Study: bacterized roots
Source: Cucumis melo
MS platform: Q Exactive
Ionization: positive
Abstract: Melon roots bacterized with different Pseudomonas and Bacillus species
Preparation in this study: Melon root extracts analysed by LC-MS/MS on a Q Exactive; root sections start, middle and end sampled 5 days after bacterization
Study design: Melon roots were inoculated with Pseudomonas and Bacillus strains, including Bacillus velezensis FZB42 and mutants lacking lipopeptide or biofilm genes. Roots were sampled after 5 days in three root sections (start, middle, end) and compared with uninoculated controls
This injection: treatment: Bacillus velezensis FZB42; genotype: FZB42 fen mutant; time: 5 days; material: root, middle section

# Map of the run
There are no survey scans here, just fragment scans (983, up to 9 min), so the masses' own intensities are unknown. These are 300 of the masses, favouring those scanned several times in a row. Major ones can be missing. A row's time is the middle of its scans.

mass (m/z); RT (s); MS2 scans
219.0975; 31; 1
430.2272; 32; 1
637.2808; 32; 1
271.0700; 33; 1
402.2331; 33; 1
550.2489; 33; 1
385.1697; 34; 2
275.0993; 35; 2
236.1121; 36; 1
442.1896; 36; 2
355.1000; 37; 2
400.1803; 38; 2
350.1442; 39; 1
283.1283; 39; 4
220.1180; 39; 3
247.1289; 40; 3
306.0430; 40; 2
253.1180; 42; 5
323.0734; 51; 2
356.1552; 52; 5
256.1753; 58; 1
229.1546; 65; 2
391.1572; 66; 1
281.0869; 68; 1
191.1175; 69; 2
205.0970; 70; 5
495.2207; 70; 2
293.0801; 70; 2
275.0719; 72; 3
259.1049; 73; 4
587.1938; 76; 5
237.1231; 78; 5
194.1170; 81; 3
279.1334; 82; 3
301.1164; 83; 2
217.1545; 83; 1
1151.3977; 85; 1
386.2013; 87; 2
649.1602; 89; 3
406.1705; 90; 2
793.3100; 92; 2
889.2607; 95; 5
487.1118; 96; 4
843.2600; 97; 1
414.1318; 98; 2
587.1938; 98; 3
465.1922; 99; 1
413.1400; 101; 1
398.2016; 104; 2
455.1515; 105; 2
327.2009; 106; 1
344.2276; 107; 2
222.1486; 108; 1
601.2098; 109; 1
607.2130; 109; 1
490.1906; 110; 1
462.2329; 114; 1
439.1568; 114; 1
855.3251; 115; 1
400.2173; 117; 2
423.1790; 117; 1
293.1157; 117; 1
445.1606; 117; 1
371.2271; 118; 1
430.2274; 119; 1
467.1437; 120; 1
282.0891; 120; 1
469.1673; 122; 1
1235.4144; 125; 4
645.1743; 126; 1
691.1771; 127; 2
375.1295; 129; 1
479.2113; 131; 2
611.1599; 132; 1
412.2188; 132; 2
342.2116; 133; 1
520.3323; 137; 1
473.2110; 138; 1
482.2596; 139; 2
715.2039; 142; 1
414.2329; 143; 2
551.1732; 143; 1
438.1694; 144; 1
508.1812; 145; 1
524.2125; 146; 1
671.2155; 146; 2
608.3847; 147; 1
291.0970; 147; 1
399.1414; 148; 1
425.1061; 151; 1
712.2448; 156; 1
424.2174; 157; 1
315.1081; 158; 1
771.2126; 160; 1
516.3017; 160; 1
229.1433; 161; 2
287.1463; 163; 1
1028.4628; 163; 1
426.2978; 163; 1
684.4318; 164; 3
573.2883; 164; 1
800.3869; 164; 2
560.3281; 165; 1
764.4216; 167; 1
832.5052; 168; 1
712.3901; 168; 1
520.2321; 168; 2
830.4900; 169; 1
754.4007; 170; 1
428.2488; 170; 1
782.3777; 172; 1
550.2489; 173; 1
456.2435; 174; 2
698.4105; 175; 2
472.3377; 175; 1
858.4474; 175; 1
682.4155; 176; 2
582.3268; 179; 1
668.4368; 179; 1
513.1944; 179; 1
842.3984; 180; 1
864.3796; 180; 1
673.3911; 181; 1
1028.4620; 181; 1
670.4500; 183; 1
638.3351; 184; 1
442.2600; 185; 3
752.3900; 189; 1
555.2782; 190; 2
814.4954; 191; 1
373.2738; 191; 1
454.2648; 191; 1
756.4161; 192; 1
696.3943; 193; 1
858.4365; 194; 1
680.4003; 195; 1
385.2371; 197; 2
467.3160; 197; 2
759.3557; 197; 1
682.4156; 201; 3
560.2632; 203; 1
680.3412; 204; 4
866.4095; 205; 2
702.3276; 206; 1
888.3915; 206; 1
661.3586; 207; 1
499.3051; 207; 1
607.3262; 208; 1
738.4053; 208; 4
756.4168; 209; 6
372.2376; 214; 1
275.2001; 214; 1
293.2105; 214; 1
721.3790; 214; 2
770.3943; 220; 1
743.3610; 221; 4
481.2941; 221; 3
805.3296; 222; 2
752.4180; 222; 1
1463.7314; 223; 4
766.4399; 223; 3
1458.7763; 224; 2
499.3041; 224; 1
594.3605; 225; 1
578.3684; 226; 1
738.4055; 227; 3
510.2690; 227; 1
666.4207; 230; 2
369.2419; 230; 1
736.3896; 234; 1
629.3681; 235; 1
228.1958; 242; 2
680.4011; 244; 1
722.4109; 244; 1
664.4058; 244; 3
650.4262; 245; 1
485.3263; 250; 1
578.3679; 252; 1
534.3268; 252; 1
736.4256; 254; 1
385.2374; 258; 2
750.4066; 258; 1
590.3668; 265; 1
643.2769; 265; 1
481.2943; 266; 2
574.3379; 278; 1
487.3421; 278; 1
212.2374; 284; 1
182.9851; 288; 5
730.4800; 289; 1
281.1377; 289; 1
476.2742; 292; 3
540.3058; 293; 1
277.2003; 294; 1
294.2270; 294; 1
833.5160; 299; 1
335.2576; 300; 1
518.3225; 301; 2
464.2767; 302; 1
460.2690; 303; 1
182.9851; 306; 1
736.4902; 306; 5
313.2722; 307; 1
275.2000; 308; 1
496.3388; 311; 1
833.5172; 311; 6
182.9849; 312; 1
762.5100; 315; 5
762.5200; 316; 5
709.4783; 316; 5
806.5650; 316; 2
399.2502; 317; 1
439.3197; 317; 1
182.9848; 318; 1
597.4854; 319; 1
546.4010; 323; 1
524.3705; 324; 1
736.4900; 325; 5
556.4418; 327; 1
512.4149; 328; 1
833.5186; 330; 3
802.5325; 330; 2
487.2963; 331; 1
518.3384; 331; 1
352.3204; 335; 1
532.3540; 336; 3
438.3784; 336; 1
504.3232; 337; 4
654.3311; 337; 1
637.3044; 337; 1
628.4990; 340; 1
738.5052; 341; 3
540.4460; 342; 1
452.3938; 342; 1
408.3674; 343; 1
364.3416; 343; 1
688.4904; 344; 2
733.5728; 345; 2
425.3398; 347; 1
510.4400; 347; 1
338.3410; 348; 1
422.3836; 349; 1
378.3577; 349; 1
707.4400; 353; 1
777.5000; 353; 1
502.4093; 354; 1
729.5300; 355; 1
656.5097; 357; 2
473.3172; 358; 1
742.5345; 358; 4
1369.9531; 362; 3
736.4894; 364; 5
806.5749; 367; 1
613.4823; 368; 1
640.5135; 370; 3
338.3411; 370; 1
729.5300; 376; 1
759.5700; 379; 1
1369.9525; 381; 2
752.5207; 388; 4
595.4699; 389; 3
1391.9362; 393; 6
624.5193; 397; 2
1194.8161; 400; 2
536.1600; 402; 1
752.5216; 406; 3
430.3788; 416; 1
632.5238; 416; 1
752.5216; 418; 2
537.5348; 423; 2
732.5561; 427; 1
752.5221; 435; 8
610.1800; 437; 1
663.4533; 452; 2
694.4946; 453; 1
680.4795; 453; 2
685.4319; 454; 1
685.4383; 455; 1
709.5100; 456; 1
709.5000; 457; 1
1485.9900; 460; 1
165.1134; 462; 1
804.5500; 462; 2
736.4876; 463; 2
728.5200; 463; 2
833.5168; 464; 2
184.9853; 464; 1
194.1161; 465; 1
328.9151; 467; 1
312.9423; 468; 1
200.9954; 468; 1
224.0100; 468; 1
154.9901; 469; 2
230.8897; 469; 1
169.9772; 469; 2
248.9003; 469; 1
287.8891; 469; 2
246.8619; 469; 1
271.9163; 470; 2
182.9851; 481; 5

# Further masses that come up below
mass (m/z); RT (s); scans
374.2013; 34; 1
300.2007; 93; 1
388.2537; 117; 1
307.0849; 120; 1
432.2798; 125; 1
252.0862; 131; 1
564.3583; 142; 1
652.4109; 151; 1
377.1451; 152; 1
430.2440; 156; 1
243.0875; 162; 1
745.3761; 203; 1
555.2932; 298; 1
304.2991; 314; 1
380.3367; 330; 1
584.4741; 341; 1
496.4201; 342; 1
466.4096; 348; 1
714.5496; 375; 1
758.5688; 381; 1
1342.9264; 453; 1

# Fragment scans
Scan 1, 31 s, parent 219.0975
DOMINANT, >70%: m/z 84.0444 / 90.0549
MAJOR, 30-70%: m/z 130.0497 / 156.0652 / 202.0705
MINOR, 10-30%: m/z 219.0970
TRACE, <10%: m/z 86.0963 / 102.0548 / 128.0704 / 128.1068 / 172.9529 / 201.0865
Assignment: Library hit: Gamma-Glutamylalanine; C8H14N2O5; [M+H]+; CC(NC(=O)CCC(N)C(=O)O)C(=O)O. No standard was run, so an isomer is possible. (Organic acids and derivatives > Carboxylic acids and derivatives).
Fragment ions: 219.0970 C8H15N2O5+ precursor; 202.0705 C8H12NO5+ (loss of NH3); 201.0865 C8H13N2O4+ (loss of H2O); 156.0652 C7H10NO3+ (loss of CH5NO2); 130.0497 C5H8NO3+ (loss of C3H7NO2); 128.0704 C6H10NO2+ (loss of C2H5NO3); 102.0548 C4H8NO2+ (*CCC(N)C(=O)O); 90.0549 C3H8NO2+; 84.0444 C4H6NO+

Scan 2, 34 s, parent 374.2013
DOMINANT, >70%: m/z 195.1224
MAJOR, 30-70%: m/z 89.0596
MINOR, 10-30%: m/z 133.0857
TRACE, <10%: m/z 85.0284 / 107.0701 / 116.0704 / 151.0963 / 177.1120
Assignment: Tentatively OCCOCCOCCOCCOC1OC(CO)C(O)C(O)C1O or a related isomer (C14H28O10, [M+NH4]+). Confidence 0.69. Likely class: Organooxygen compounds.
Fragment ions: 195.1224 C8H19O5+; 177.1120 C8H17O4+; 151.0963 C6H15O4+; 133.0857 C6H13O3+; 107.0701 C4H11O3+; 89.0596 C4H9O2+

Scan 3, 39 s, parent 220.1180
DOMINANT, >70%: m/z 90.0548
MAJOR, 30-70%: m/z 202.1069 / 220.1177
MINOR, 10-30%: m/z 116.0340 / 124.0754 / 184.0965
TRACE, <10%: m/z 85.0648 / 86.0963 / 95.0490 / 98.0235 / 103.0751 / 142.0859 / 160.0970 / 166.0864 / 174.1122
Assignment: [M+H]+ of pantothenic acid (C9H17NO5); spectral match. CC(C)(CO)C(O)C(=O)NCCC(=O)O. (Organooxygen compounds).
Fragment ions: 220.1177 C9H18NO5+ precursor; 202.1069 C9H16NO4+ (loss of H2O); 184.0965 C9H14NO3+ (loss of 2 H2O); 174.1122 C8H16NO3+ (loss of CH2O2); 166.0864 C9H12NO2+ (loss of 3 H2O); 160.0970 C7H14NO3+ (*CNC(=O)C(O)C(C)(C)CO); 142.0859 C7H12NO2+ (loss of C2H6O3); 124.0754 C7H10NO+; 116.0340 C4H6NO3+ (*C(=O)NCCC(=O)O); 103.0751 C5H11O2+ (*C(O)C(C)(C)CO); 98.0235 C4H4NO2+; 95.0490 C6H7O+; 90.0548 C3H8NO2+; 86.0963 C5H12N+; 85.0648 C5H9O+

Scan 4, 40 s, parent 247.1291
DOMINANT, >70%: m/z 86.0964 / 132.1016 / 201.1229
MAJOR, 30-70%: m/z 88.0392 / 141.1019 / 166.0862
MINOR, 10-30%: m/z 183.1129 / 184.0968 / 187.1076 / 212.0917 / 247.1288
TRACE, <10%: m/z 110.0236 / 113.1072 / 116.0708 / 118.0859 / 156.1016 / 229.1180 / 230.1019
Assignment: [M+H]+ of C10H18N2O5. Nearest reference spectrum aspartylleucine, C(=O)(O)C(CC(C)C)NC(=O)C(N)CC(=O)O; the fit is partial, so an isomer is as likely. (Organic acids and derivatives / Carboxylic acids and derivatives).
Fragment ions: 247.1288 C10H19N2O5+ precursor; 229.1180 C10H17N2O4+ (loss of H2O); 212.0917 C10H14NO4+ (loss of H2O + NH3); 201.1229 C9H17N2O3+ (loss of CH2O2); 187.1076 C8H15N2O3+ (loss of C2H4O2); 184.0968 C9H14NO3+ (loss of CH5NO2); 183.1129 C9H15N2O2+ (loss of CH2O2 + H2O); 166.0862 C9H12NO2+; 156.1016 C8H14NO2+ (loss of C2H5NO3); 141.1019 C7H13N2O+; 132.1016 C6H14NO2+; 116.0708 C5H10NO2+; 113.1072 C6H13N2+; 110.0236 C5H4NO2+; 88.0392 C3H6NO2+; 86.0964 C5H12N+

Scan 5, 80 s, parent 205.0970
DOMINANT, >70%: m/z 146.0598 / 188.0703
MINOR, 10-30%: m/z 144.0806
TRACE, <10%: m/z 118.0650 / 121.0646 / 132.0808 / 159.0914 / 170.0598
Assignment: [M+H]+, C11H12N2O2, NC(Cc1c[nH]c2ccccc12)C(=O)O, Tryptophan [level 2] Could also be O=C(O)CNCc1c[nH]c2ccccc12. Class: Organoheterocyclic compounds > Indoles and derivatives.
Fragment ions: 188.0703 C11H10NO2+ (loss of NH3); 170.0598 C11H8NO+ (loss of H2O + NH3); 159.0914 C10H11N2+ (loss of CH2O2); 146.0598 C9H8NO+ (loss of C2H5NO); 144.0806 C10H10N+ (loss of CH3NO2); 132.0808 C9H10N+ (loss of C2H3NO2); 118.0650 C8H8N+ (loss of C3H5NO2)

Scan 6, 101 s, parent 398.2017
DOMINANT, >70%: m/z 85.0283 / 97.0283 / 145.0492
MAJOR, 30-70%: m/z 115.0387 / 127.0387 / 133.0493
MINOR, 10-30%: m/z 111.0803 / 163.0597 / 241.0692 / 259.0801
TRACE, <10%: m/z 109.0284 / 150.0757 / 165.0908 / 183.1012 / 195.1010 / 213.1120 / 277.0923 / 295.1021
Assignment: Tentatively C=C(C)CCOC1OC(COC2OCC(O)C(O)C2O)C(O)C(O)C1O or a related isomer (C16H28O10, [M+NH4]+). Confidence 0.52. Likely class: Fatty Acyls.
Candidates for C16H28O10 [M+NH4]+, with the chance of each: C=C(C)CCOC1OC(COC2OCC(O)C(O)C2O)C(O)C(O)C1O: 8%; C=C(C)CCOC1OC(COC2OC(CO)C(O)C2O)C(O)C(O)C1O: 5%; CCC=CCOC1OC(COC2OCC(O)C(O)C2O)C(O)C(O)C1O: 5%; other: 82%
Fragment ions: 295.1021 C11H19O9+; 213.1120 C11H17O4+; 195.1010 C11H15O3+; 183.1012 C10H15O3+; 165.0908 C10H13O2+; 163.0597 C6H11O5+; 150.0757 C5H12NO4+; 145.0492 C6H9O4+; 133.0493 C5H9O4+; 127.0387 C6H7O3+; 115.0387 C5H7O3+; 111.0803 C7H11O+; 109.0284 C6H5O2+; 97.0283 C5H5O2+; 85.0283 C4H5O2+

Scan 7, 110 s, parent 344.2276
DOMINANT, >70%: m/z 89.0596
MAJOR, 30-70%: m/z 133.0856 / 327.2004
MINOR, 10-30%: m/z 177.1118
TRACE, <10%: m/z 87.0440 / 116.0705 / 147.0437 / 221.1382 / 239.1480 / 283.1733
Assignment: [M+NH4]+ of C14H30O8: heptaethylene glycol, OCCOCCOCCOCCOCCOCCOCCO. Confidence 0.96. Likely class: Organooxygen compounds.
Candidates for C14H30O8 [M+NH4]+, with the chance of each: heptaethylene glycol, OCCOCCOCCOCCOCCOCCOCCO: 96%; other: 4%
Fragment ions: 327.2004 C14H31O8+ (loss of NH3); 177.1118 C8H17O4+ (*CCOCCOCCOCCO); 133.0856 C6H13O3+ (*CCOCCOCCO); 89.0596 C4H9O2+ (*CCOCCO)

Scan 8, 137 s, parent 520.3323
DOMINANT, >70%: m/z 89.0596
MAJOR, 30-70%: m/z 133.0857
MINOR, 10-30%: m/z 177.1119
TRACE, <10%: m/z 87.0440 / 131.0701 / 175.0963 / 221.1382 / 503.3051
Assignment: Neutral formula C22H46O12 ([M+NH4]+); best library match undecaethylene glycol, SMILES OCCOCCOCCOCCOCCOCCOCCOCCOCCOCCOCCO. No standard was run, so an isomer is possible. (Organooxygen compounds).
Fragment ions: 503.3051 C22H47O12+ (loss of NH3); 221.1382 C10H21O5+ (*CCOCCOCCOCCOCCO); 177.1119 C8H17O4+ (*CCOCCOCCOCCO); 175.0963 C8H15O4+; 133.0857 C6H13O3+ (*CCOCCOCCO); 131.0701 C6H11O3+; 89.0596 C4H9O2+ (*CCOCCO); 87.0440 C4H7O2+

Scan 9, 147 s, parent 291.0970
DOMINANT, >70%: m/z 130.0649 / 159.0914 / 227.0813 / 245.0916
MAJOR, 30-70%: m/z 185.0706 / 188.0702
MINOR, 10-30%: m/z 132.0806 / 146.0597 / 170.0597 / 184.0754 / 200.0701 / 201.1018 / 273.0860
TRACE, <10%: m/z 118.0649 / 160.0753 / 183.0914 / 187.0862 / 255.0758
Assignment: [M+H]+ of C14H14N2O5; best candidate, uncertain: Malonyltryptophan, O=C(O)CC(=O)NC(Cc1c[nH]c2ccccc12)C(=O)O. Confidence 0.68. Likely class: Carboxylic acids and derivatives.
Candidates for C14H14N2O5 [M+H]+, with the chance of each: Malonyltryptophan, O=C(O)CC(=O)NC(Cc1c[nH]c2ccccc12)C(=O)O: 68%; other: 32%
Fragment ions: 273.0860 C14H13N2O4+ (loss of H2O); 255.0758 C14H11N2O3+ (loss of 2 H2O); 245.0916 C13H13N2O3+ (loss of CH2O2); 227.0813 C13H11N2O2+ (loss of CH2O2 + H2O); 201.1018 C12H13N2O+ (loss of C2H2O4); 200.0701 C12H10NO2+ (loss of C2H5NO3); 188.0702 C11H10NO2+; 187.0862 C11H11N2O+; 185.0706 C11H9N2O+; 184.0754 C12H10NO+; 183.0914 C12H11N2+; 170.0597 C11H8NO+; 160.0753 C10H10NO+; 159.0914 C10H11N2+; 146.0597 C9H8NO+; 132.0806 C9H10N+; 130.0649 C9H8N+

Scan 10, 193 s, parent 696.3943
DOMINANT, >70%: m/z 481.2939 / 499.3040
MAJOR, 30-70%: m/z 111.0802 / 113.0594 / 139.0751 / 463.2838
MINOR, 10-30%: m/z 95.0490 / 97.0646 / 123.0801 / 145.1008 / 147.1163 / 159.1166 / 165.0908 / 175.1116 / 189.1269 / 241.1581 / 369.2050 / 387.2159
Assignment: Level 3: C36H54O12 | [M+NH4]+ | arvenin III or isomer | CC(C)(O)C=CC(=O)C(C)(O)C1C(O)CC2(C)C3CC=C4C(CC(OC5OC(CO)C(O)C(O)C5O)C(=O)C4(C)C)C3(C)C(=O)CC12C. Class: Lipids and lipid-like molecules > Steroids and steroid derivatives.
Fragment ions: 499.3040 C30H43O6+; 387.2159 C23H31O5+; 369.2050 C23H29O4+; 241.1581 C17H21O+; 189.1269 C13H17O+; 175.1116 C12H15O+; 159.1166 C12H15+; 147.1163 C11H15+; 145.1008 C11H13+; 139.0751 C8H11O2+; 123.0801 C8H11O+; 113.0594 C6H9O2+; 111.0802 C7H11O+; 97.0646 C6H9O+; 95.0490 C6H7O+

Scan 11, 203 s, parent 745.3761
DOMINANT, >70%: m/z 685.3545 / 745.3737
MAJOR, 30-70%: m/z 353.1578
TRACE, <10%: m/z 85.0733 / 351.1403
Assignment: Tentatively CC(=O)OC(C)(C)C=CC(=O)C(C)(O)C1C(O)CC2(C)C3CC=C4C(CC(OC5OC(CO)C(O)C(O)C5O)C(O)C4(C)C)C3(C)C(=O)CC12C or a related isomer (C38H58O13, [M+Na]+). Confidence 0.51. Likely class: Steroids and steroid derivatives.
Candidates for C38H58O13 [M+Na]+, with the chance of each: CC(=O)OC(C)(C)C=CC(=O)C(C)(O)C1C(O)CC2(C)C3CC=C4C(CC(OC5OC(CO)C(O)C(O)C5O)C(O)C4(C)C)C3(C)C(=O)CC12C: 37%; CC(=O)OC(C)(C)C=CC(=O)C(C)(O)C1C(O)CC2(C)C3CC=C4C(CC(O)C(OC5OC(CO)C(O)C(O)C5O)C4(C)C)C3(C)C(=O)CC12C (in silico): 4%; other: 59%
Fragment ions: 745.3737 C38H58NaO13+ precursor; 685.3545 C36H54NaO11+ (loss of C2H4O2); 351.1403 C16H24NaO7+

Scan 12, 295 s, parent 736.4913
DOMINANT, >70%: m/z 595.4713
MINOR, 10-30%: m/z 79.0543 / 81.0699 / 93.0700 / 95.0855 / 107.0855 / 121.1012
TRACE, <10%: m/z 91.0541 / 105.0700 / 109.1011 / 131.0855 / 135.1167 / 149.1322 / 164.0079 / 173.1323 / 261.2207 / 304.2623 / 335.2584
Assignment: PE 36:6, C41H70NO8P, [M+H]+; phosphatidylethanolamine by its class-specific fragments.
Fragment ions: 595.4713 C39H63O4+; 335.2584 C21H35O3+; 304.2623 C20H34NO+; 261.2207 C18H29O+; 173.1323 C13H17+; 149.1322 C11H17+; 135.1167 C10H15+; 131.0855 C10H11+; 121.1012 C9H13+; 109.1011 C8H13+; 107.0855 C8H11+; 105.0700 C8H9+; 95.0855 C7H11+; 93.0700 C7H9+; 91.0541 C7H7+; 81.0699 C6H9+; 79.0543 C6H7+

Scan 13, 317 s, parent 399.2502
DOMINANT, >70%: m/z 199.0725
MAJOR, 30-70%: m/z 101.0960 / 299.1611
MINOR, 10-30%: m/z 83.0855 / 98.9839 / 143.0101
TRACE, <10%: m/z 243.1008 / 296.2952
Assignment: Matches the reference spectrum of Tri(butoxyethyl)phosphate. Formula C18H39O7P, ion [M+H]+, structure CCCCOCCOP(=O)(OCCOCCCC)OCCOCCCC. Isomers are not excluded. Belongs to Organic acids and derivatives / Organic phosphoric acids and derivatives.
Fragment ions: 299.1611 C12H28O6P+ (*OP(=O)(OCCOCCCC)OCCOCCCC); 199.0725 C6H16O5P+; 143.0101 C2H8O5P+; 101.0960 C6H13O+ (*CCOCCCC); 98.9839 H4O4P+; 83.0855 C6H11+

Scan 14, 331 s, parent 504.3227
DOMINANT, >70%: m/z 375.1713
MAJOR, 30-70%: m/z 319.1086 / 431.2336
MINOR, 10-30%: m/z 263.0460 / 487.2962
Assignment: [M+NH4]+ of C29H43O4P; best candidate, uncertain: CC(C)(C)c1cc2c(c(C(C)(C)C)c1)OP(=O)(O)Oc1c(cc(C(C)(C)C)cc1C(C)(C)C)C2. Confidence 0.63.
Candidates for C29H43O4P [M+NH4]+, with the chance of each: CC(C)(C)c1cc2c(c(C(C)(C)C)c1)OP(=O)(O)Oc1c(cc(C(C)(C)C)cc1C(C)(C)C)C2: 63%; other: 37%
Fragment ions: 487.2962 C29H44O4P+ (loss of NH3); 431.2336 C25H36O4P+ (loss of C4H11N); 375.1713 C21H28O4P+; 319.1086 C17H20O4P+; 263.0460 C13H12O4P+

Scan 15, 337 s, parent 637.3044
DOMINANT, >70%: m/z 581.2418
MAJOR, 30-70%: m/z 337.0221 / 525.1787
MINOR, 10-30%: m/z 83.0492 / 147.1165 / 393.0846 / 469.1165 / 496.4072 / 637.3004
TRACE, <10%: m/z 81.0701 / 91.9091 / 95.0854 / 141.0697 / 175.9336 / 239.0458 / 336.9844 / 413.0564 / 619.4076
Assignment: [M+H]+ of C33H50O8P2; best candidate, uncertain: CC(C)(C)c1ccc(OP2(=O)OCC3(CO2)COP(=O)(Oc2ccc(C(C)(C)C)cc2C(C)(C)C)OC3)c(C(C)(C)C)c1. Confidence 0.64.
Candidates for C33H50O8P2 [M+H]+, with the chance of each: CC(C)(C)c1ccc(OP2(=O)OCC3(CO2)COP(=O)(Oc2ccc(C(C)(C)C)cc2C(C)(C)C)OC3)c(C(C)(C)C)c1: 64%; other: 36%
Fragment ions: 637.3004 C33H51O8P2+ precursor; 581.2418 C29H43O8P2+ (loss of C4H8); 525.1787 C25H35O8P2+; 469.1165 C21H27O8P2+; 393.0846 C15H23O8P2+; 337.0221 C11H15O8P2+; 239.0458 C11H12O4P+; 147.1165 C11H15+; 141.0697 C11H9+; 95.0854 C7H11+; 83.0492 C5H7O+; 81.0701 C6H9+

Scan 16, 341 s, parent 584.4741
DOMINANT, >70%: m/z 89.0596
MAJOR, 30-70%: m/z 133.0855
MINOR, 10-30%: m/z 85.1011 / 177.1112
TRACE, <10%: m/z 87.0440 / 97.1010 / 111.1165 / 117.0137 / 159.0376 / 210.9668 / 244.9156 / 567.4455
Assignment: Tentatively CCCCCCCCCCCCCCOCCOCCOCCOCCOCCOCCOCCOCCO or a related isomer (C30H62O9, [M+NH4]+). Confidence 0.64. Likely class: Organooxygen compounds.
Fragment ions: 567.4455 C30H63O9+ (loss of NH3); 177.1112 C8H17O4+; 133.0855 C6H13O3+; 89.0596 C4H9O2+; 85.1011 C6H13+

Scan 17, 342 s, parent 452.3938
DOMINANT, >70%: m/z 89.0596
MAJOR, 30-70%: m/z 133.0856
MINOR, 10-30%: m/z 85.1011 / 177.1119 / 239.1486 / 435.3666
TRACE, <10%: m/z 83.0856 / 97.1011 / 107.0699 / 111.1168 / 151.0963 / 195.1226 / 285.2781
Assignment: Likely CCCCCCCCCCCCCCOCCOCCOCCOCCOCCO or a close isomer (C24H50O6, [M+NH4]+). Confidence 0.73. Likely class: Organooxygen compounds.
Fragment ions: 435.3666 C24H51O6+ (loss of NH3); 239.1486 C10H23O6+; 151.0963 C6H15O4+; 97.1011 C7H13+; 85.1011 C6H13+

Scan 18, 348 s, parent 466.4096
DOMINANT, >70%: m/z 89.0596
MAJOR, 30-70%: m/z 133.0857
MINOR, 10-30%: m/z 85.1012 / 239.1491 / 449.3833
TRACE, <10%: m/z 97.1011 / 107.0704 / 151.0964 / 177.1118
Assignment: Tentatively CCCCCCCCCCCCCCCOCCOCCOCCOCCOCCO or a related isomer (C25H52O6, [M+NH4]+). Confidence 0.53. Likely class: Organooxygen compounds.
Fragment ions: 449.3833 C25H53O6+ (loss of NH3); 239.1491 C10H23O6+; 151.0964 C6H15O4+; 97.1011 C7H13+; 85.1012 C6H13+

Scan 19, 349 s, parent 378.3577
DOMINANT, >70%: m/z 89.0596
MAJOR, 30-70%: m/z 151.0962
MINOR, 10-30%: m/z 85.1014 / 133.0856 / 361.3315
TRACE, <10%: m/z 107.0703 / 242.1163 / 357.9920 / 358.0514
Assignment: Tentatively 2-[2-(2-pentadecoxyethoxy)ethoxy]ethanol, CCCCCCCCCCCCCCCOCCOCCOCCO or a related isomer (C21H44O4, [M+NH4]+). Confidence 0.66. Likely class: Organooxygen compounds.
Fragment ions: 361.3315 C21H45O4+ (loss of NH3); 151.0962 C6H15O4+; 107.0703 C4H11O3+; 85.1014 C6H13+

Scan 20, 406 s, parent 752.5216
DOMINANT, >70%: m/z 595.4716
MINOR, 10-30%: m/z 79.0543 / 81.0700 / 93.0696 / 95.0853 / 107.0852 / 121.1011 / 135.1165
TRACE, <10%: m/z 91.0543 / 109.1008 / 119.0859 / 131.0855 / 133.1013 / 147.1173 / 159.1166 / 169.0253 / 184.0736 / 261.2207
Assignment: Tentatively CCC=CCC=CCC=CCC=CCCCCC(=O)OC(COC(=O)CCCCCCCC=CCC=CCCCCCC)COP(=O)(O)OCC or a related isomer (C42H71O8P, [M+NH4]+). Confidence 0.52.
Fragment ions: 595.4716 C39H63O4+; 261.2207 C18H29O+; 184.0736 C5H15NO4P+; 169.0253 C4H10O5P+; 159.1166 C12H15+; 147.1173 C11H15+; 135.1165 C10H15+; 133.1013 C10H13+; 131.0855 C10H11+; 121.1011 C9H13+; 119.0859 C9H11+; 109.1008 C8H13+; 107.0852 C8H11+; 95.0853 C7H11+; 93.0696 C7H9+; 91.0543 C7H7+; 81.0700 C6H9+; 79.0543 C6H7+

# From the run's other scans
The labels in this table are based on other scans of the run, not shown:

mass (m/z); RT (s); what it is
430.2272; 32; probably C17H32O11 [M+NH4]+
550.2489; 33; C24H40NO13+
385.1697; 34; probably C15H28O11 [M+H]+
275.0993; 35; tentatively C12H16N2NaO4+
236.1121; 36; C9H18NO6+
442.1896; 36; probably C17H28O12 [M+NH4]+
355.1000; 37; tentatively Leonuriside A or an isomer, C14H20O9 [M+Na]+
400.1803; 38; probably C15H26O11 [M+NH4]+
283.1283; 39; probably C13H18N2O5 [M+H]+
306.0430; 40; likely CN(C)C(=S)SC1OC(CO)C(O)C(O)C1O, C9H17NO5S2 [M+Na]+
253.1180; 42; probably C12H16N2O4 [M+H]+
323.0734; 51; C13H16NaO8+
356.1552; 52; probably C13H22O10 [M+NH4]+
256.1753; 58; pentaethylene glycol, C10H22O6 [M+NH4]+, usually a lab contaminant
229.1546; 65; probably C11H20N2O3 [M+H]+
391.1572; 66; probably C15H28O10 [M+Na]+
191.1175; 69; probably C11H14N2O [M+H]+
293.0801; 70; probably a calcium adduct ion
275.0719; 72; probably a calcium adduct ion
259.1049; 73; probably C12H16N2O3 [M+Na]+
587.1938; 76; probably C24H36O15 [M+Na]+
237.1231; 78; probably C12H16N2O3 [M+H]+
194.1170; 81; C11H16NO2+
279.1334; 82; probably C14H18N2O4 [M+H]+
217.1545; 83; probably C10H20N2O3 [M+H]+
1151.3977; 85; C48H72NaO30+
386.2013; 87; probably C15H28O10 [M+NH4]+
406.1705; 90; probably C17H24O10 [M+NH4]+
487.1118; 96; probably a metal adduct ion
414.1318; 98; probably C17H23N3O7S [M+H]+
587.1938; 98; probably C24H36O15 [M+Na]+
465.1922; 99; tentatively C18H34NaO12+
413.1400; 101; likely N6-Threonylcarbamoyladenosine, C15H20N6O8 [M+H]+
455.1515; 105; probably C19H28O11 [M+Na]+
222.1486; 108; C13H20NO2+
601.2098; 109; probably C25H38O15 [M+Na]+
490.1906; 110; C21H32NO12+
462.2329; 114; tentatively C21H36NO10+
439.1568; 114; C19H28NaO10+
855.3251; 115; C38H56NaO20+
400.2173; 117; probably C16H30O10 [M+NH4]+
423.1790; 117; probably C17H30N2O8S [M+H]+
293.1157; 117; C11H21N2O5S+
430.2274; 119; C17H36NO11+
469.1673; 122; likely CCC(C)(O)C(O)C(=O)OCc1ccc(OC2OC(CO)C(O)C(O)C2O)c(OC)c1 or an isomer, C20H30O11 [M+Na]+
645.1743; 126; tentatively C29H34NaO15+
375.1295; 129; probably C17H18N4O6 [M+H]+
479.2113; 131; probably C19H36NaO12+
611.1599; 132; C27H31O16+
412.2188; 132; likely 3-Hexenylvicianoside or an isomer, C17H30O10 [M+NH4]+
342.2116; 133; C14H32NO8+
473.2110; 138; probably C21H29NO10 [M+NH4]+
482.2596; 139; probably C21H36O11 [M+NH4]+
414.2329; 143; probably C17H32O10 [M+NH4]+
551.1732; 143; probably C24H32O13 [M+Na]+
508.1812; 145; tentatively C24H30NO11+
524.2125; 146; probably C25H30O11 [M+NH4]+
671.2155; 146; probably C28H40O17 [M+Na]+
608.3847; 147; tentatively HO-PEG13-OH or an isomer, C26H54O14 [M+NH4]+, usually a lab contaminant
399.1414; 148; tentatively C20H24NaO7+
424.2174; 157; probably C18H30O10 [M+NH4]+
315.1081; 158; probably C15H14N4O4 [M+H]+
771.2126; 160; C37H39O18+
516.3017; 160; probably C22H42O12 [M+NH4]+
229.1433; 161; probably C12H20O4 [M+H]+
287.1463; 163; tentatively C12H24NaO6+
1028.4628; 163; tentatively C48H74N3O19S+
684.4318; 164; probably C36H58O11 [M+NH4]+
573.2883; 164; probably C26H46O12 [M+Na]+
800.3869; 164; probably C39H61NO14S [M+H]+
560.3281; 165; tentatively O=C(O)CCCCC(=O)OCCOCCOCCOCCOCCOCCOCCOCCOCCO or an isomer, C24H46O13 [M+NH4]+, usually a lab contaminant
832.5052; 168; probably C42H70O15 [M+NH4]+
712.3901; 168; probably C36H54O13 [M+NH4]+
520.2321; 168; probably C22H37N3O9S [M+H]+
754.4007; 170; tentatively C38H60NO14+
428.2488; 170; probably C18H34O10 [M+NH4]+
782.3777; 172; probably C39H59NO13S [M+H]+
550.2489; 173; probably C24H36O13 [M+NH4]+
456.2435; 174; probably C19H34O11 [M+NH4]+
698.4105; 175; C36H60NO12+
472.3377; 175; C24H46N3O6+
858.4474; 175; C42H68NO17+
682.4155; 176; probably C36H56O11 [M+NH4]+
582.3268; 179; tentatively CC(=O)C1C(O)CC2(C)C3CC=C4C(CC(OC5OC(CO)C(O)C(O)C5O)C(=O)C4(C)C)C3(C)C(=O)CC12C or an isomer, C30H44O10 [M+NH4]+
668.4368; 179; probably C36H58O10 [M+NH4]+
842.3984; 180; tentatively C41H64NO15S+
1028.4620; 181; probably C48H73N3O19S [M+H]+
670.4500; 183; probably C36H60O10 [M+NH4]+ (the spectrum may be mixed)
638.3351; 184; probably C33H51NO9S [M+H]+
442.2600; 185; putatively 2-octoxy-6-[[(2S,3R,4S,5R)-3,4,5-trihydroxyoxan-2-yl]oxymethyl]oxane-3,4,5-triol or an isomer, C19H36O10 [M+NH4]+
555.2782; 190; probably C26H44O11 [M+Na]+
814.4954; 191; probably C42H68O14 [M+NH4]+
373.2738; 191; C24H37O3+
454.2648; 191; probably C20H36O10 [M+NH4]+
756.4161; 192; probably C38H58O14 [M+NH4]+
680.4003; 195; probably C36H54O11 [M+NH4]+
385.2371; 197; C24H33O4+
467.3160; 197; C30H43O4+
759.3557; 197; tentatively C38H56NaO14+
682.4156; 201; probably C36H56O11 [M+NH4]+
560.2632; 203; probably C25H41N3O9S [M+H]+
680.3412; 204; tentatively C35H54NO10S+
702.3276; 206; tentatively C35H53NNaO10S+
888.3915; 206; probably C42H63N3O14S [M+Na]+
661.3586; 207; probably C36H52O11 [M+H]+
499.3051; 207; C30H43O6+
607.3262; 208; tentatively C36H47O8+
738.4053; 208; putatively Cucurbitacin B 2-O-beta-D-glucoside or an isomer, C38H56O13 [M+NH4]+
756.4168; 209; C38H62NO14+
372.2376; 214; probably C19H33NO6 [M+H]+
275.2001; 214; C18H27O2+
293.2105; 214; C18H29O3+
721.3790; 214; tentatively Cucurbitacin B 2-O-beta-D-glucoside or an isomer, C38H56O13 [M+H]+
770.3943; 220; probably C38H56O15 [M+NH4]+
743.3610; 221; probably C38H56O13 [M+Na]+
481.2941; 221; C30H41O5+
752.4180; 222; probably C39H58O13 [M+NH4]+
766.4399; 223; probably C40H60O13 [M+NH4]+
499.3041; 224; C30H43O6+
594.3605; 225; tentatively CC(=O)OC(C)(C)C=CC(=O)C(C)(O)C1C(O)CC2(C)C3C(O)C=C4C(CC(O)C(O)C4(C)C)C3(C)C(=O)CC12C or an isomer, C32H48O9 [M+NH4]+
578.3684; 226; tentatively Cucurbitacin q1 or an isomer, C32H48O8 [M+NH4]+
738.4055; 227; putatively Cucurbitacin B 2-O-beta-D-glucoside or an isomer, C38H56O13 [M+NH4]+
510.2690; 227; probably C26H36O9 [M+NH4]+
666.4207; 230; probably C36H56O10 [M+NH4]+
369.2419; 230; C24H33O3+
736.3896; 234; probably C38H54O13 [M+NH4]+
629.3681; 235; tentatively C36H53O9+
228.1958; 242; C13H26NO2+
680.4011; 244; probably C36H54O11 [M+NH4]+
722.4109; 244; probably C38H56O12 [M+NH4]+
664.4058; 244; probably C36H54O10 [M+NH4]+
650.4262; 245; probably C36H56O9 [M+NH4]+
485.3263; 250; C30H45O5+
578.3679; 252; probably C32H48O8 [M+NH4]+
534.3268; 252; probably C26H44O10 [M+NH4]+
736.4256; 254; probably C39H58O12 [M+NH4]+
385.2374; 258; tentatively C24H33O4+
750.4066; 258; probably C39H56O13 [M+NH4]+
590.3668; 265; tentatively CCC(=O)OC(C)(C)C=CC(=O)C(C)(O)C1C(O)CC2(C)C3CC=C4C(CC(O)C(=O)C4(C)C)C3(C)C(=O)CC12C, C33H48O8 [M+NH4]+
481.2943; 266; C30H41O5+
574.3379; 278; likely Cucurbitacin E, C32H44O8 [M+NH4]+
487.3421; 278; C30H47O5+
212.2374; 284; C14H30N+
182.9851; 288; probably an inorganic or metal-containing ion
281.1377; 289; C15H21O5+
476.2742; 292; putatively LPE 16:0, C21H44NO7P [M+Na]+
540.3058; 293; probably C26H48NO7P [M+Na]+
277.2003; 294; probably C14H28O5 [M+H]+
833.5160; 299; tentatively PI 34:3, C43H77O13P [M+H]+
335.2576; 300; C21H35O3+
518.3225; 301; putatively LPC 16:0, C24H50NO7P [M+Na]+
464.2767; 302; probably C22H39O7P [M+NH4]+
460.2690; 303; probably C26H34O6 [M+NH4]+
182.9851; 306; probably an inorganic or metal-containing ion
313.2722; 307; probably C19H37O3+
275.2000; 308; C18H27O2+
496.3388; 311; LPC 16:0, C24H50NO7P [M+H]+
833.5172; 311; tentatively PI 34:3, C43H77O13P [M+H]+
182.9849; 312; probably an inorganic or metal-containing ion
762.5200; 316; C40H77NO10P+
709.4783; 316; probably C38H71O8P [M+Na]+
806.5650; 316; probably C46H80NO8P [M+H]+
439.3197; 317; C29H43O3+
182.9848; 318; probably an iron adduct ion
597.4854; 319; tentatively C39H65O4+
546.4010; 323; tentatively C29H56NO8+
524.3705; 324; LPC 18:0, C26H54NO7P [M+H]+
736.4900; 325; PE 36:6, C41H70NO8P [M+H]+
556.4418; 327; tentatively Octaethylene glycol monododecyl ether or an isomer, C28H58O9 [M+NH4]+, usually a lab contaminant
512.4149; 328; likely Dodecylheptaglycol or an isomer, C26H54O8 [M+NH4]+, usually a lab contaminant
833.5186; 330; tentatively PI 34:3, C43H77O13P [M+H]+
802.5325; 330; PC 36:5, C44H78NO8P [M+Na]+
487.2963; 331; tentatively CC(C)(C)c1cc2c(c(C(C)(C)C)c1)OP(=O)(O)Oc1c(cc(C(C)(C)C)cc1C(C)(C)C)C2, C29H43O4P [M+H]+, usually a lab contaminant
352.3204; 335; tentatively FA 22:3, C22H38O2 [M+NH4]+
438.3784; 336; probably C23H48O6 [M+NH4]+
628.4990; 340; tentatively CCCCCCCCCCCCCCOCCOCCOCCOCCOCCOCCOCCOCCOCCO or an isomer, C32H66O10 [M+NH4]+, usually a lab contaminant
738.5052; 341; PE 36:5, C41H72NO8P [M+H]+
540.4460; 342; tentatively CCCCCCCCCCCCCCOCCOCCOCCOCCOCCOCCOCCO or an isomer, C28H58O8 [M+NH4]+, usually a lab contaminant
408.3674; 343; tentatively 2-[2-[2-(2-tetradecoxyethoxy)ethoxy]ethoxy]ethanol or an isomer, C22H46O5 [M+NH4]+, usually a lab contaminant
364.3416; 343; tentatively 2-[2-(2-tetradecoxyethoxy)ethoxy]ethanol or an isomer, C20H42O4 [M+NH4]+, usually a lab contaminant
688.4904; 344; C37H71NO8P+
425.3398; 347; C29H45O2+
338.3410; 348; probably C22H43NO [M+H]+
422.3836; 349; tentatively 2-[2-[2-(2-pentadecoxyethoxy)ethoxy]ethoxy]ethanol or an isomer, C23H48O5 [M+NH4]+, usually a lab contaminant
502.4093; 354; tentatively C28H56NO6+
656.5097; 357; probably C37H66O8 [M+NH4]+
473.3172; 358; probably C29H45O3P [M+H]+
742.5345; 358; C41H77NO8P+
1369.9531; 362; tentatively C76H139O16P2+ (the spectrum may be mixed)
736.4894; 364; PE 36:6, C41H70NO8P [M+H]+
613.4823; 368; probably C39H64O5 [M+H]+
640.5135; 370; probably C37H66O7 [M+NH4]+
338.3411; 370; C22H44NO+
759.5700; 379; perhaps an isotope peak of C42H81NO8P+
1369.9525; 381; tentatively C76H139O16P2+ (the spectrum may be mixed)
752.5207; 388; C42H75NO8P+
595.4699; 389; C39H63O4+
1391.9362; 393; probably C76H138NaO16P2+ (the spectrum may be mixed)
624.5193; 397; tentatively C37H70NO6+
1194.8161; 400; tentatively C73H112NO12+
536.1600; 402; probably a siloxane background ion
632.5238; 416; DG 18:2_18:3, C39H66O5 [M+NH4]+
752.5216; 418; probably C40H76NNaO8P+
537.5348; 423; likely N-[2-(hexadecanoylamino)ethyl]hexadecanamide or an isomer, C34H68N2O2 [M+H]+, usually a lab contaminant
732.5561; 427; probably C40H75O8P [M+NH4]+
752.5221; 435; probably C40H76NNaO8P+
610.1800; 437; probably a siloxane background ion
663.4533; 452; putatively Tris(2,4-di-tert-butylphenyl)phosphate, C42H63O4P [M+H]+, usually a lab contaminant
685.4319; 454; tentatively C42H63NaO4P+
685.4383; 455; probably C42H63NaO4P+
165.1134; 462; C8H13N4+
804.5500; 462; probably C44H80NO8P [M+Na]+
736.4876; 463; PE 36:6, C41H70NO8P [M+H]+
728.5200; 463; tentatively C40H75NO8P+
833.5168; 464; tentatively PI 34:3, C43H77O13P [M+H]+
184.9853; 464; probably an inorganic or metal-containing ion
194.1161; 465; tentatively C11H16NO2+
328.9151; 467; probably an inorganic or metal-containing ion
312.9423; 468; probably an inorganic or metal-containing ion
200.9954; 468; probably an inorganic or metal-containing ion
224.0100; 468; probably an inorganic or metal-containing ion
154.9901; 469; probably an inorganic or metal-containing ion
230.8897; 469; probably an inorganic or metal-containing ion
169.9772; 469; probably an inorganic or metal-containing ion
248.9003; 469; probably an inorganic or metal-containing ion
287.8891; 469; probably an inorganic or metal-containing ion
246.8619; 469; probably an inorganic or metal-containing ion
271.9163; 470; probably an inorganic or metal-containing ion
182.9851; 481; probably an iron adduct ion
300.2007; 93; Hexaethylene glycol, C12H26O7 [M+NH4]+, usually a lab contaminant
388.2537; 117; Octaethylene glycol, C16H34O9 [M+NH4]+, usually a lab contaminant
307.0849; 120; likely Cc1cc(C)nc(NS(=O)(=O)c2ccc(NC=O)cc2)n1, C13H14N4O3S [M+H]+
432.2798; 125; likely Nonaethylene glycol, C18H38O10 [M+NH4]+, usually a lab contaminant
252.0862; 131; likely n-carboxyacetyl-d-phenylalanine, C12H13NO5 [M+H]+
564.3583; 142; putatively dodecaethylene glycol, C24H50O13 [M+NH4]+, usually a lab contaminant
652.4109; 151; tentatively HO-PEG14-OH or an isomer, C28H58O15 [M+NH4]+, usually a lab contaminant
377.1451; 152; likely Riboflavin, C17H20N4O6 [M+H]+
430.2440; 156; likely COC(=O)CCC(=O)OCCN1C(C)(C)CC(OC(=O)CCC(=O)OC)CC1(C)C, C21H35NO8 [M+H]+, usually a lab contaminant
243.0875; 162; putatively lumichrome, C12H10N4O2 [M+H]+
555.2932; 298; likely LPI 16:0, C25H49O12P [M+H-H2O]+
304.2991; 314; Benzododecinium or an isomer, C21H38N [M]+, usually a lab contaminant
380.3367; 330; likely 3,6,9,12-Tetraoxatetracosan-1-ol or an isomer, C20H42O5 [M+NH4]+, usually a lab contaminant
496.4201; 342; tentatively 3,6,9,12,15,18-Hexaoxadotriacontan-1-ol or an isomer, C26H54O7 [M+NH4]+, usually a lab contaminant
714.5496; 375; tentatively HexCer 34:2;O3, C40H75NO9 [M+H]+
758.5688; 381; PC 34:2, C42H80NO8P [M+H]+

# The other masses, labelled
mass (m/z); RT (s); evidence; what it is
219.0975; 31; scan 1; putatively Gamma-Glutamylalanine, C8H14N2O5 [M+H]+
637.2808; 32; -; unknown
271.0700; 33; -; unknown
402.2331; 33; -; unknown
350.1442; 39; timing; probably [M+NH4]+ of the molecule that gives 355.1000 (tentatively Leonuriside A or an isomer)
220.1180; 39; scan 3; putatively pantothenic acid, C9H17NO5 [M+H]+
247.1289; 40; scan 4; tentatively aspartylleucine or an isomer, C10H18N2O5 [M+H]+
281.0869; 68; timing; probably [M+2Na-H]+ of the molecule that gives 259.1049 (C12H16N2O3)
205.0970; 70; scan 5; putatively Tryptophan or an isomer, C11H12N2O2 [M+H]+
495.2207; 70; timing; probably [2M+Na]+ of the molecule that gives 259.1049 (C12H16N2O3)
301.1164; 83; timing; probably [M+Na]+ of the molecule that gives 279.1334 (C14H18N2O4)
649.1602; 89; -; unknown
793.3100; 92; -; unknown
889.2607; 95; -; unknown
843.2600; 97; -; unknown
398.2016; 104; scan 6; tentatively C=C(C)CCOC1OC(COC2OCC(O)C(O)C2O)C(O)C(O)C1O or an isomer, C16H28O10 [M+NH4]+
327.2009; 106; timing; probably [M+H]+ of the molecule that gives 344.2276 (heptaethylene glycol), usually a lab contaminant
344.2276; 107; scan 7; heptaethylene glycol, C14H30O8 [M+NH4]+, usually a lab contaminant
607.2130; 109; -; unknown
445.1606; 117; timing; probably [M+Na]+ of the molecule that gives 423.1790 (C17H30N2O8S)
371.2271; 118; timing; probably [M+H]+ of the molecule that gives 388.2537 (Octaethylene glycol), usually a lab contaminant
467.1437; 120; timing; probably [M+2Na-H]+ of the molecule that gives 423.1790 (C17H30N2O8S)
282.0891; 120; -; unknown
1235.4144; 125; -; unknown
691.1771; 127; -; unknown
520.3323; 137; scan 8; putatively undecaethylene glycol, C22H46O12 [M+NH4]+, usually a lab contaminant
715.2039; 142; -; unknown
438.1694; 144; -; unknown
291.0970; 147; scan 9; tentatively Malonyltryptophan, C14H14N2O5 [M+H]+
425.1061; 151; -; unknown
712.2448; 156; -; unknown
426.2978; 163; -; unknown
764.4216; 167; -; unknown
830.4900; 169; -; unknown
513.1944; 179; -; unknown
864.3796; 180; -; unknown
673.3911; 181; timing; probably [M+Na]+ of the molecule that gives 668.4368 (C36H58O10)
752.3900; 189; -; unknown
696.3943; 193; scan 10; tentatively arvenin III or an isomer, C36H54O12 [M+NH4]+
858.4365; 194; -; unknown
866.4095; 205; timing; probably [M+H]+ of the molecule that gives 888.3915 (C42H63N3O14S)
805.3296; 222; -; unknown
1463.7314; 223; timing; probably [2M+Na]+ of the molecule that gives 738.4055 (putatively Cucurbitacin B 2-O-beta-D-glucoside or an isomer)
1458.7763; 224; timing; probably [2M+NH4]+ of the molecule that gives 738.4055 (putatively Cucurbitacin B 2-O-beta-D-glucoside or an isomer)
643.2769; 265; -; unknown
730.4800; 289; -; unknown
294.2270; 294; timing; probably [M+NH4]+ of the molecule that gives 277.2003 (C14H28O5)
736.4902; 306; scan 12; PE 36:6, C41H70NO8P [M+H]+
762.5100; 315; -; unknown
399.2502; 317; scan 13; putatively Tri(butoxyethyl)phosphate, C18H39O7P [M+H]+, usually a lab contaminant
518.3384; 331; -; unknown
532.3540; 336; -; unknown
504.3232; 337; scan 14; tentatively CC(C)(C)c1cc2c(c(C(C)(C)C)c1)OP(=O)(O)Oc1c(cc(C(C)(C)C)cc1C(C)(C)C)C2, C29H43O4P [M+NH4]+, usually a lab contaminant
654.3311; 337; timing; probably [M+NH4]+ of the molecule that gives 637.3044 (C33H50O8P2), usually a lab contaminant
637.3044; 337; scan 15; tentatively CC(C)(C)c1ccc(OP2(=O)OCC3(CO2)COP(=O)(Oc2ccc(C(C)(C)C)cc2C(C)(C)C)OC3)c(C(C)(C)C)c1, C33H50O8P2 [M+H]+, usually a lab contaminant
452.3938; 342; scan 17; likely CCCCCCCCCCCCCCOCCOCCOCCOCCOCCO or an isomer, C24H50O6 [M+NH4]+, usually a lab contaminant
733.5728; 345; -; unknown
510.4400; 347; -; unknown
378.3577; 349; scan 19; tentatively 2-[2-(2-pentadecoxyethoxy)ethoxy]ethanol or an isomer, C21H44O4 [M+NH4]+, usually a lab contaminant
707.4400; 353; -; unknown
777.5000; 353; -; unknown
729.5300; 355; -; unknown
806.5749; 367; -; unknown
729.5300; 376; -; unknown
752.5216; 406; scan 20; tentatively CCC=CCC=CCC=CCC=CCCCCC(=O)OC(COC(=O)CCCCCCCC=CCC=CCCCCCC)COP(=O)(O)OCC or an isomer, C42H71O8P [M+NH4]+
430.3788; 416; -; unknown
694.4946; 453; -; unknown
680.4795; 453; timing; probably [M+NH4]+ of the molecule that gives 663.4533 (putatively Tris(2,4-di-tert-butylphenyl)phosphate), usually a lab contaminant
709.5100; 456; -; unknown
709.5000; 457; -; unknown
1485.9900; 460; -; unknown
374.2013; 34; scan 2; tentatively OCCOCCOCCOCCOC1OC(CO)C(O)C(O)C1O or an isomer, C14H28O10 [M+NH4]+, usually a lab contaminant
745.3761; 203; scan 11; tentatively CC(=O)OC(C)(C)C=CC(=O)C(C)(O)C1C(O)CC2(C)C3CC=C4C(CC(OC5OC(CO)C(O)C(O)C5O)C(O)C4(C)C)C3(C)C(=O)CC12C or an isomer, C38H58O13 [M+Na]+
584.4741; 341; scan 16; tentatively CCCCCCCCCCCCCCOCCOCCOCCOCCOCCOCCOCCOCCO or an isomer, C30H62O9 [M+NH4]+, usually a lab contaminant
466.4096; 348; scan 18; tentatively CCCCCCCCCCCCCCCOCCOCCOCCOCCOCCO or an isomer, C25H52O6 [M+NH4]+, usually a lab contaminant
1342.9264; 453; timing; probably [2M+NH4]+ of the molecule that gives 663.4533 (putatively Tris(2,4-di-tert-butylphenyl)phosphate), usually a lab contaminant

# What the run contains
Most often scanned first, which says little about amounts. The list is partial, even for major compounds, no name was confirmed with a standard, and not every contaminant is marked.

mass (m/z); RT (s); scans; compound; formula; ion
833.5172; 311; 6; tentatively PI 34:3; C43H77O13P; [M+H]+
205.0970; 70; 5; putatively Tryptophan or an isomer; C11H12N2O2; [M+H]+
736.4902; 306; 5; PE 36:6; C41H70NO8P; [M+H]+
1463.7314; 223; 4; putatively Cucurbitacin B 2-O-beta-D-glucoside or an isomer; C38H56O13; probably [2M+Na]+
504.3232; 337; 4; tentatively CC(C)(C)c1cc2c(c(C(C)(C)C)c1)OP(=O)(O)Oc1c(cc(C(C)(C)C)cc1C(C)(C)C)C2, usually a lab contaminant; C29H43O4P; [M+NH4]+
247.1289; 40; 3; tentatively aspartylleucine or an isomer; C10H18N2O5; [M+H]+
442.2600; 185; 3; putatively 2-octoxy-6-[[(2S,3R,4S,5R)-3,4,5-trihydroxyoxan-2-yl]oxymethyl]oxane-3,4,5-triol or an isomer; C19H36O10; [M+NH4]+
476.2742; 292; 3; putatively LPE 16:0; C21H44NO7P; [M+Na]+
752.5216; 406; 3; tentatively CCC=CCC=CCC=CCC=CCCCCC(=O)OC(COC(=O)CCCCCCCC=CCC=CCCCCCC)COP(=O)(O)OCC or an isomer; C42H71O8P; [M+NH4]+
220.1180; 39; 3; putatively pantothenic acid; C9H17NO5; [M+H]+
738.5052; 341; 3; PE 36:5; C41H72NO8P; [M+H]+
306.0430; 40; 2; likely CN(C)C(=S)SC1OC(CO)C(O)C(O)C1O; C9H17NO5S2; [M+Na]+
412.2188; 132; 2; likely 3-Hexenylvicianoside or an isomer; C17H30O10; [M+NH4]+
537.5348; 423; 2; likely N-[2-(hexadecanoylamino)ethyl]hexadecanamide or an isomer, usually a lab contaminant; C34H68N2O2; [M+H]+
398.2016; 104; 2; tentatively C=C(C)CCOC1OC(COC2OCC(O)C(O)C2O)C(O)C(O)C1O or an isomer; C16H28O10; [M+NH4]+
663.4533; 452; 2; putatively Tris(2,4-di-tert-butylphenyl)phosphate, usually a lab contaminant; C42H63O4P; [M+H]+
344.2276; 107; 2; heptaethylene glycol, usually a lab contaminant; C14H30O8; [M+NH4]+
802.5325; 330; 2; PC 36:5; C44H78NO8P; [M+Na]+
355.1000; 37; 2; tentatively Leonuriside A or an isomer; C14H20O9; [M+Na]+
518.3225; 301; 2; putatively LPC 16:0; C24H50NO7P; [M+Na]+
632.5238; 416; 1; DG 18:2_18:3; C39H66O5; [M+NH4]+
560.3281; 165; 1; tentatively O=C(O)CCCCC(=O)OCCOCCOCCOCCOCCOCCOCCOCCOCCO or an isomer, usually a lab contaminant; C24H46O13; [M+NH4]+
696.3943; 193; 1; tentatively arvenin III or an isomer; C36H54O12; [M+NH4]+
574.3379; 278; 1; likely Cucurbitacin E; C32H44O8; [M+NH4]+
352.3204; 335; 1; tentatively FA 22:3; C22H38O2; [M+NH4]+
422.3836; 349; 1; tentatively 2-[2-[2-(2-pentadecoxyethoxy)ethoxy]ethoxy]ethanol or an isomer, usually a lab contaminant; C23H48O5; [M+NH4]+
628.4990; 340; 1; tentatively CCCCCCCCCCCCCCOCCOCCOCCOCCOCCOCCOCCOCCOCCO or an isomer, usually a lab contaminant; C32H66O10; [M+NH4]+
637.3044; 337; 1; tentatively CC(C)(C)c1ccc(OP2(=O)OCC3(CO2)COP(=O)(Oc2ccc(C(C)(C)C)cc2C(C)(C)C)OC3)c(C(C)(C)C)c1, usually a lab contaminant; C33H50O8P2; [M+H]+
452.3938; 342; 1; likely CCCCCCCCCCCCCCOCCOCCOCCOCCOCCO or an isomer, usually a lab contaminant; C24H50O6; [M+NH4]+
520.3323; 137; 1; putatively undecaethylene glycol, usually a lab contaminant; C22H46O12; [M+NH4]+
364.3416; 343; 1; tentatively 2-[2-(2-tetradecoxyethoxy)ethoxy]ethanol or an isomer, usually a lab contaminant; C20H42O4; [M+NH4]+
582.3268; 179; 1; tentatively CC(=O)C1C(O)CC2(C)C3CC=C4C(CC(OC5OC(CO)C(O)C(O)C5O)C(=O)C4(C)C)C3(C)C(=O)CC12C or an isomer; C30H44O10; [M+NH4]+
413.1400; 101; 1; likely N6-Threonylcarbamoyladenosine; C15H20N6O8; [M+H]+
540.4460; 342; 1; tentatively CCCCCCCCCCCCCCOCCOCCOCCOCCOCCOCCOCCO or an isomer, usually a lab contaminant; C28H58O8; [M+NH4]+
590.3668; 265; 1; tentatively CCC(=O)OC(C)(C)C=CC(=O)C(C)(O)C1C(O)CC2(C)C3CC=C4C(CC(O)C(=O)C4(C)C)C3(C)C(=O)CC12C; C33H48O8; [M+NH4]+
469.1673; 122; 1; likely CCC(C)(O)C(O)C(=O)OCc1ccc(OC2OC(CO)C(O)C(O)C2O)c(OC)c1 or an isomer; C20H30O11; [M+Na]+
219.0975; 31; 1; putatively Gamma-Glutamylalanine; C8H14N2O5; [M+H]+
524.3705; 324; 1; LPC 18:0; C26H54NO7P; [M+H]+
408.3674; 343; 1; tentatively 2-[2-[2-(2-tetradecoxyethoxy)ethoxy]ethoxy]ethanol or an isomer, usually a lab contaminant; C22H46O5; [M+NH4]+
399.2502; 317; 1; putatively Tri(butoxyethyl)phosphate, usually a lab contaminant; C18H39O7P; [M+H]+
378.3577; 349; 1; tentatively 2-[2-(2-pentadecoxyethoxy)ethoxy]ethanol or an isomer, usually a lab contaminant; C21H44O4; [M+NH4]+
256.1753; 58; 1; pentaethylene glycol, usually a lab contaminant; C10H22O6; [M+NH4]+
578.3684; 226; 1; tentatively Cucurbitacin q1 or an isomer; C32H48O8; [M+NH4]+
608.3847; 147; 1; tentatively HO-PEG13-OH or an isomer, usually a lab contaminant; C26H54O14; [M+NH4]+
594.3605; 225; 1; tentatively CC(=O)OC(C)(C)C=CC(=O)C(C)(O)C1C(O)CC2(C)C3C(O)C=C4C(CC(O)C(O)C4(C)C)C3(C)C(=O)CC12C or an isomer; C32H48O9; [M+NH4]+
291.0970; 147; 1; tentatively Malonyltryptophan; C14H14N2O5; [M+H]+
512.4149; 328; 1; likely Dodecylheptaglycol or an isomer, usually a lab contaminant; C26H54O8; [M+NH4]+
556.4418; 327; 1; tentatively Octaethylene glycol monododecyl ether or an isomer, usually a lab contaminant; C28H58O9; [M+NH4]+
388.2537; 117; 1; Octaethylene glycol, usually a lab contaminant; C16H34O9; [M+NH4]+
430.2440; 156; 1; likely COC(=O)CCC(=O)OCCN1C(C)(C)CC(OC(=O)CCC(=O)OC)CC1(C)C, usually a lab contaminant; C21H35NO8; [M+H]+
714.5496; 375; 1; tentatively HexCer 34:2;O3; C40H75NO9; [M+H]+
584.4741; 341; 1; tentatively CCCCCCCCCCCCCCOCCOCCOCCOCCOCCOCCOCCOCCO or an isomer, usually a lab contaminant; C30H62O9; [M+NH4]+
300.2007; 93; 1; Hexaethylene glycol, usually a lab contaminant; C12H26O7; [M+NH4]+
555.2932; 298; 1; likely LPI 16:0; C25H49O12P; [M+H-H2O]+
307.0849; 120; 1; likely Cc1cc(C)nc(NS(=O)(=O)c2ccc(NC=O)cc2)n1; C13H14N4O3S; [M+H]+
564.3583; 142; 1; putatively dodecaethylene glycol, usually a lab contaminant; C24H50O13; [M+NH4]+
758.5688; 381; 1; PC 34:2; C42H80NO8P; [M+H]+
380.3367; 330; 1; likely 3,6,9,12-Tetraoxatetracosan-1-ol or an isomer, usually a lab contaminant; C20H42O5; [M+NH4]+
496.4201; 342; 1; tentatively 3,6,9,12,15,18-Hexaoxadotriacontan-1-ol or an isomer, usually a lab contaminant; C26H54O7; [M+NH4]+
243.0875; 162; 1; putatively lumichrome; C12H10N4O2; [M+H]+
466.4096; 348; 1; tentatively CCCCCCCCCCCCCCCOCCOCCOCCOCCOCCO or an isomer, usually a lab contaminant; C25H52O6; [M+NH4]+
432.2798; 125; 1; likely Nonaethylene glycol, usually a lab contaminant; C18H38O10; [M+NH4]+
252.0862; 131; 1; likely n-carboxyacetyl-d-phenylalanine; C12H13NO5; [M+H]+
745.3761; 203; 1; tentatively CC(=O)OC(C)(C)C=CC(=O)C(C)(O)C1C(O)CC2(C)C3CC=C4C(CC(OC5OC(CO)C(O)C(O)C5O)C(O)C4(C)C)C3(C)C(=O)CC12C or an isomer; C38H58O13; [M+Na]+
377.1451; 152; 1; likely Riboflavin; C17H20N4O6; [M+H]+
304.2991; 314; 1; Benzododecinium or an isomer, usually a lab contaminant; C21H38N; [M]+
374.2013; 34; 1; tentatively OCCOCCOCCOCCOC1OC(CO)C(O)C(O)C1O or an isomer, usually a lab contaminant; C14H28O10; [M+NH4]+
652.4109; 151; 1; tentatively HO-PEG14-OH or an isomer, usually a lab contaminant; C28H58O15; [M+NH4]+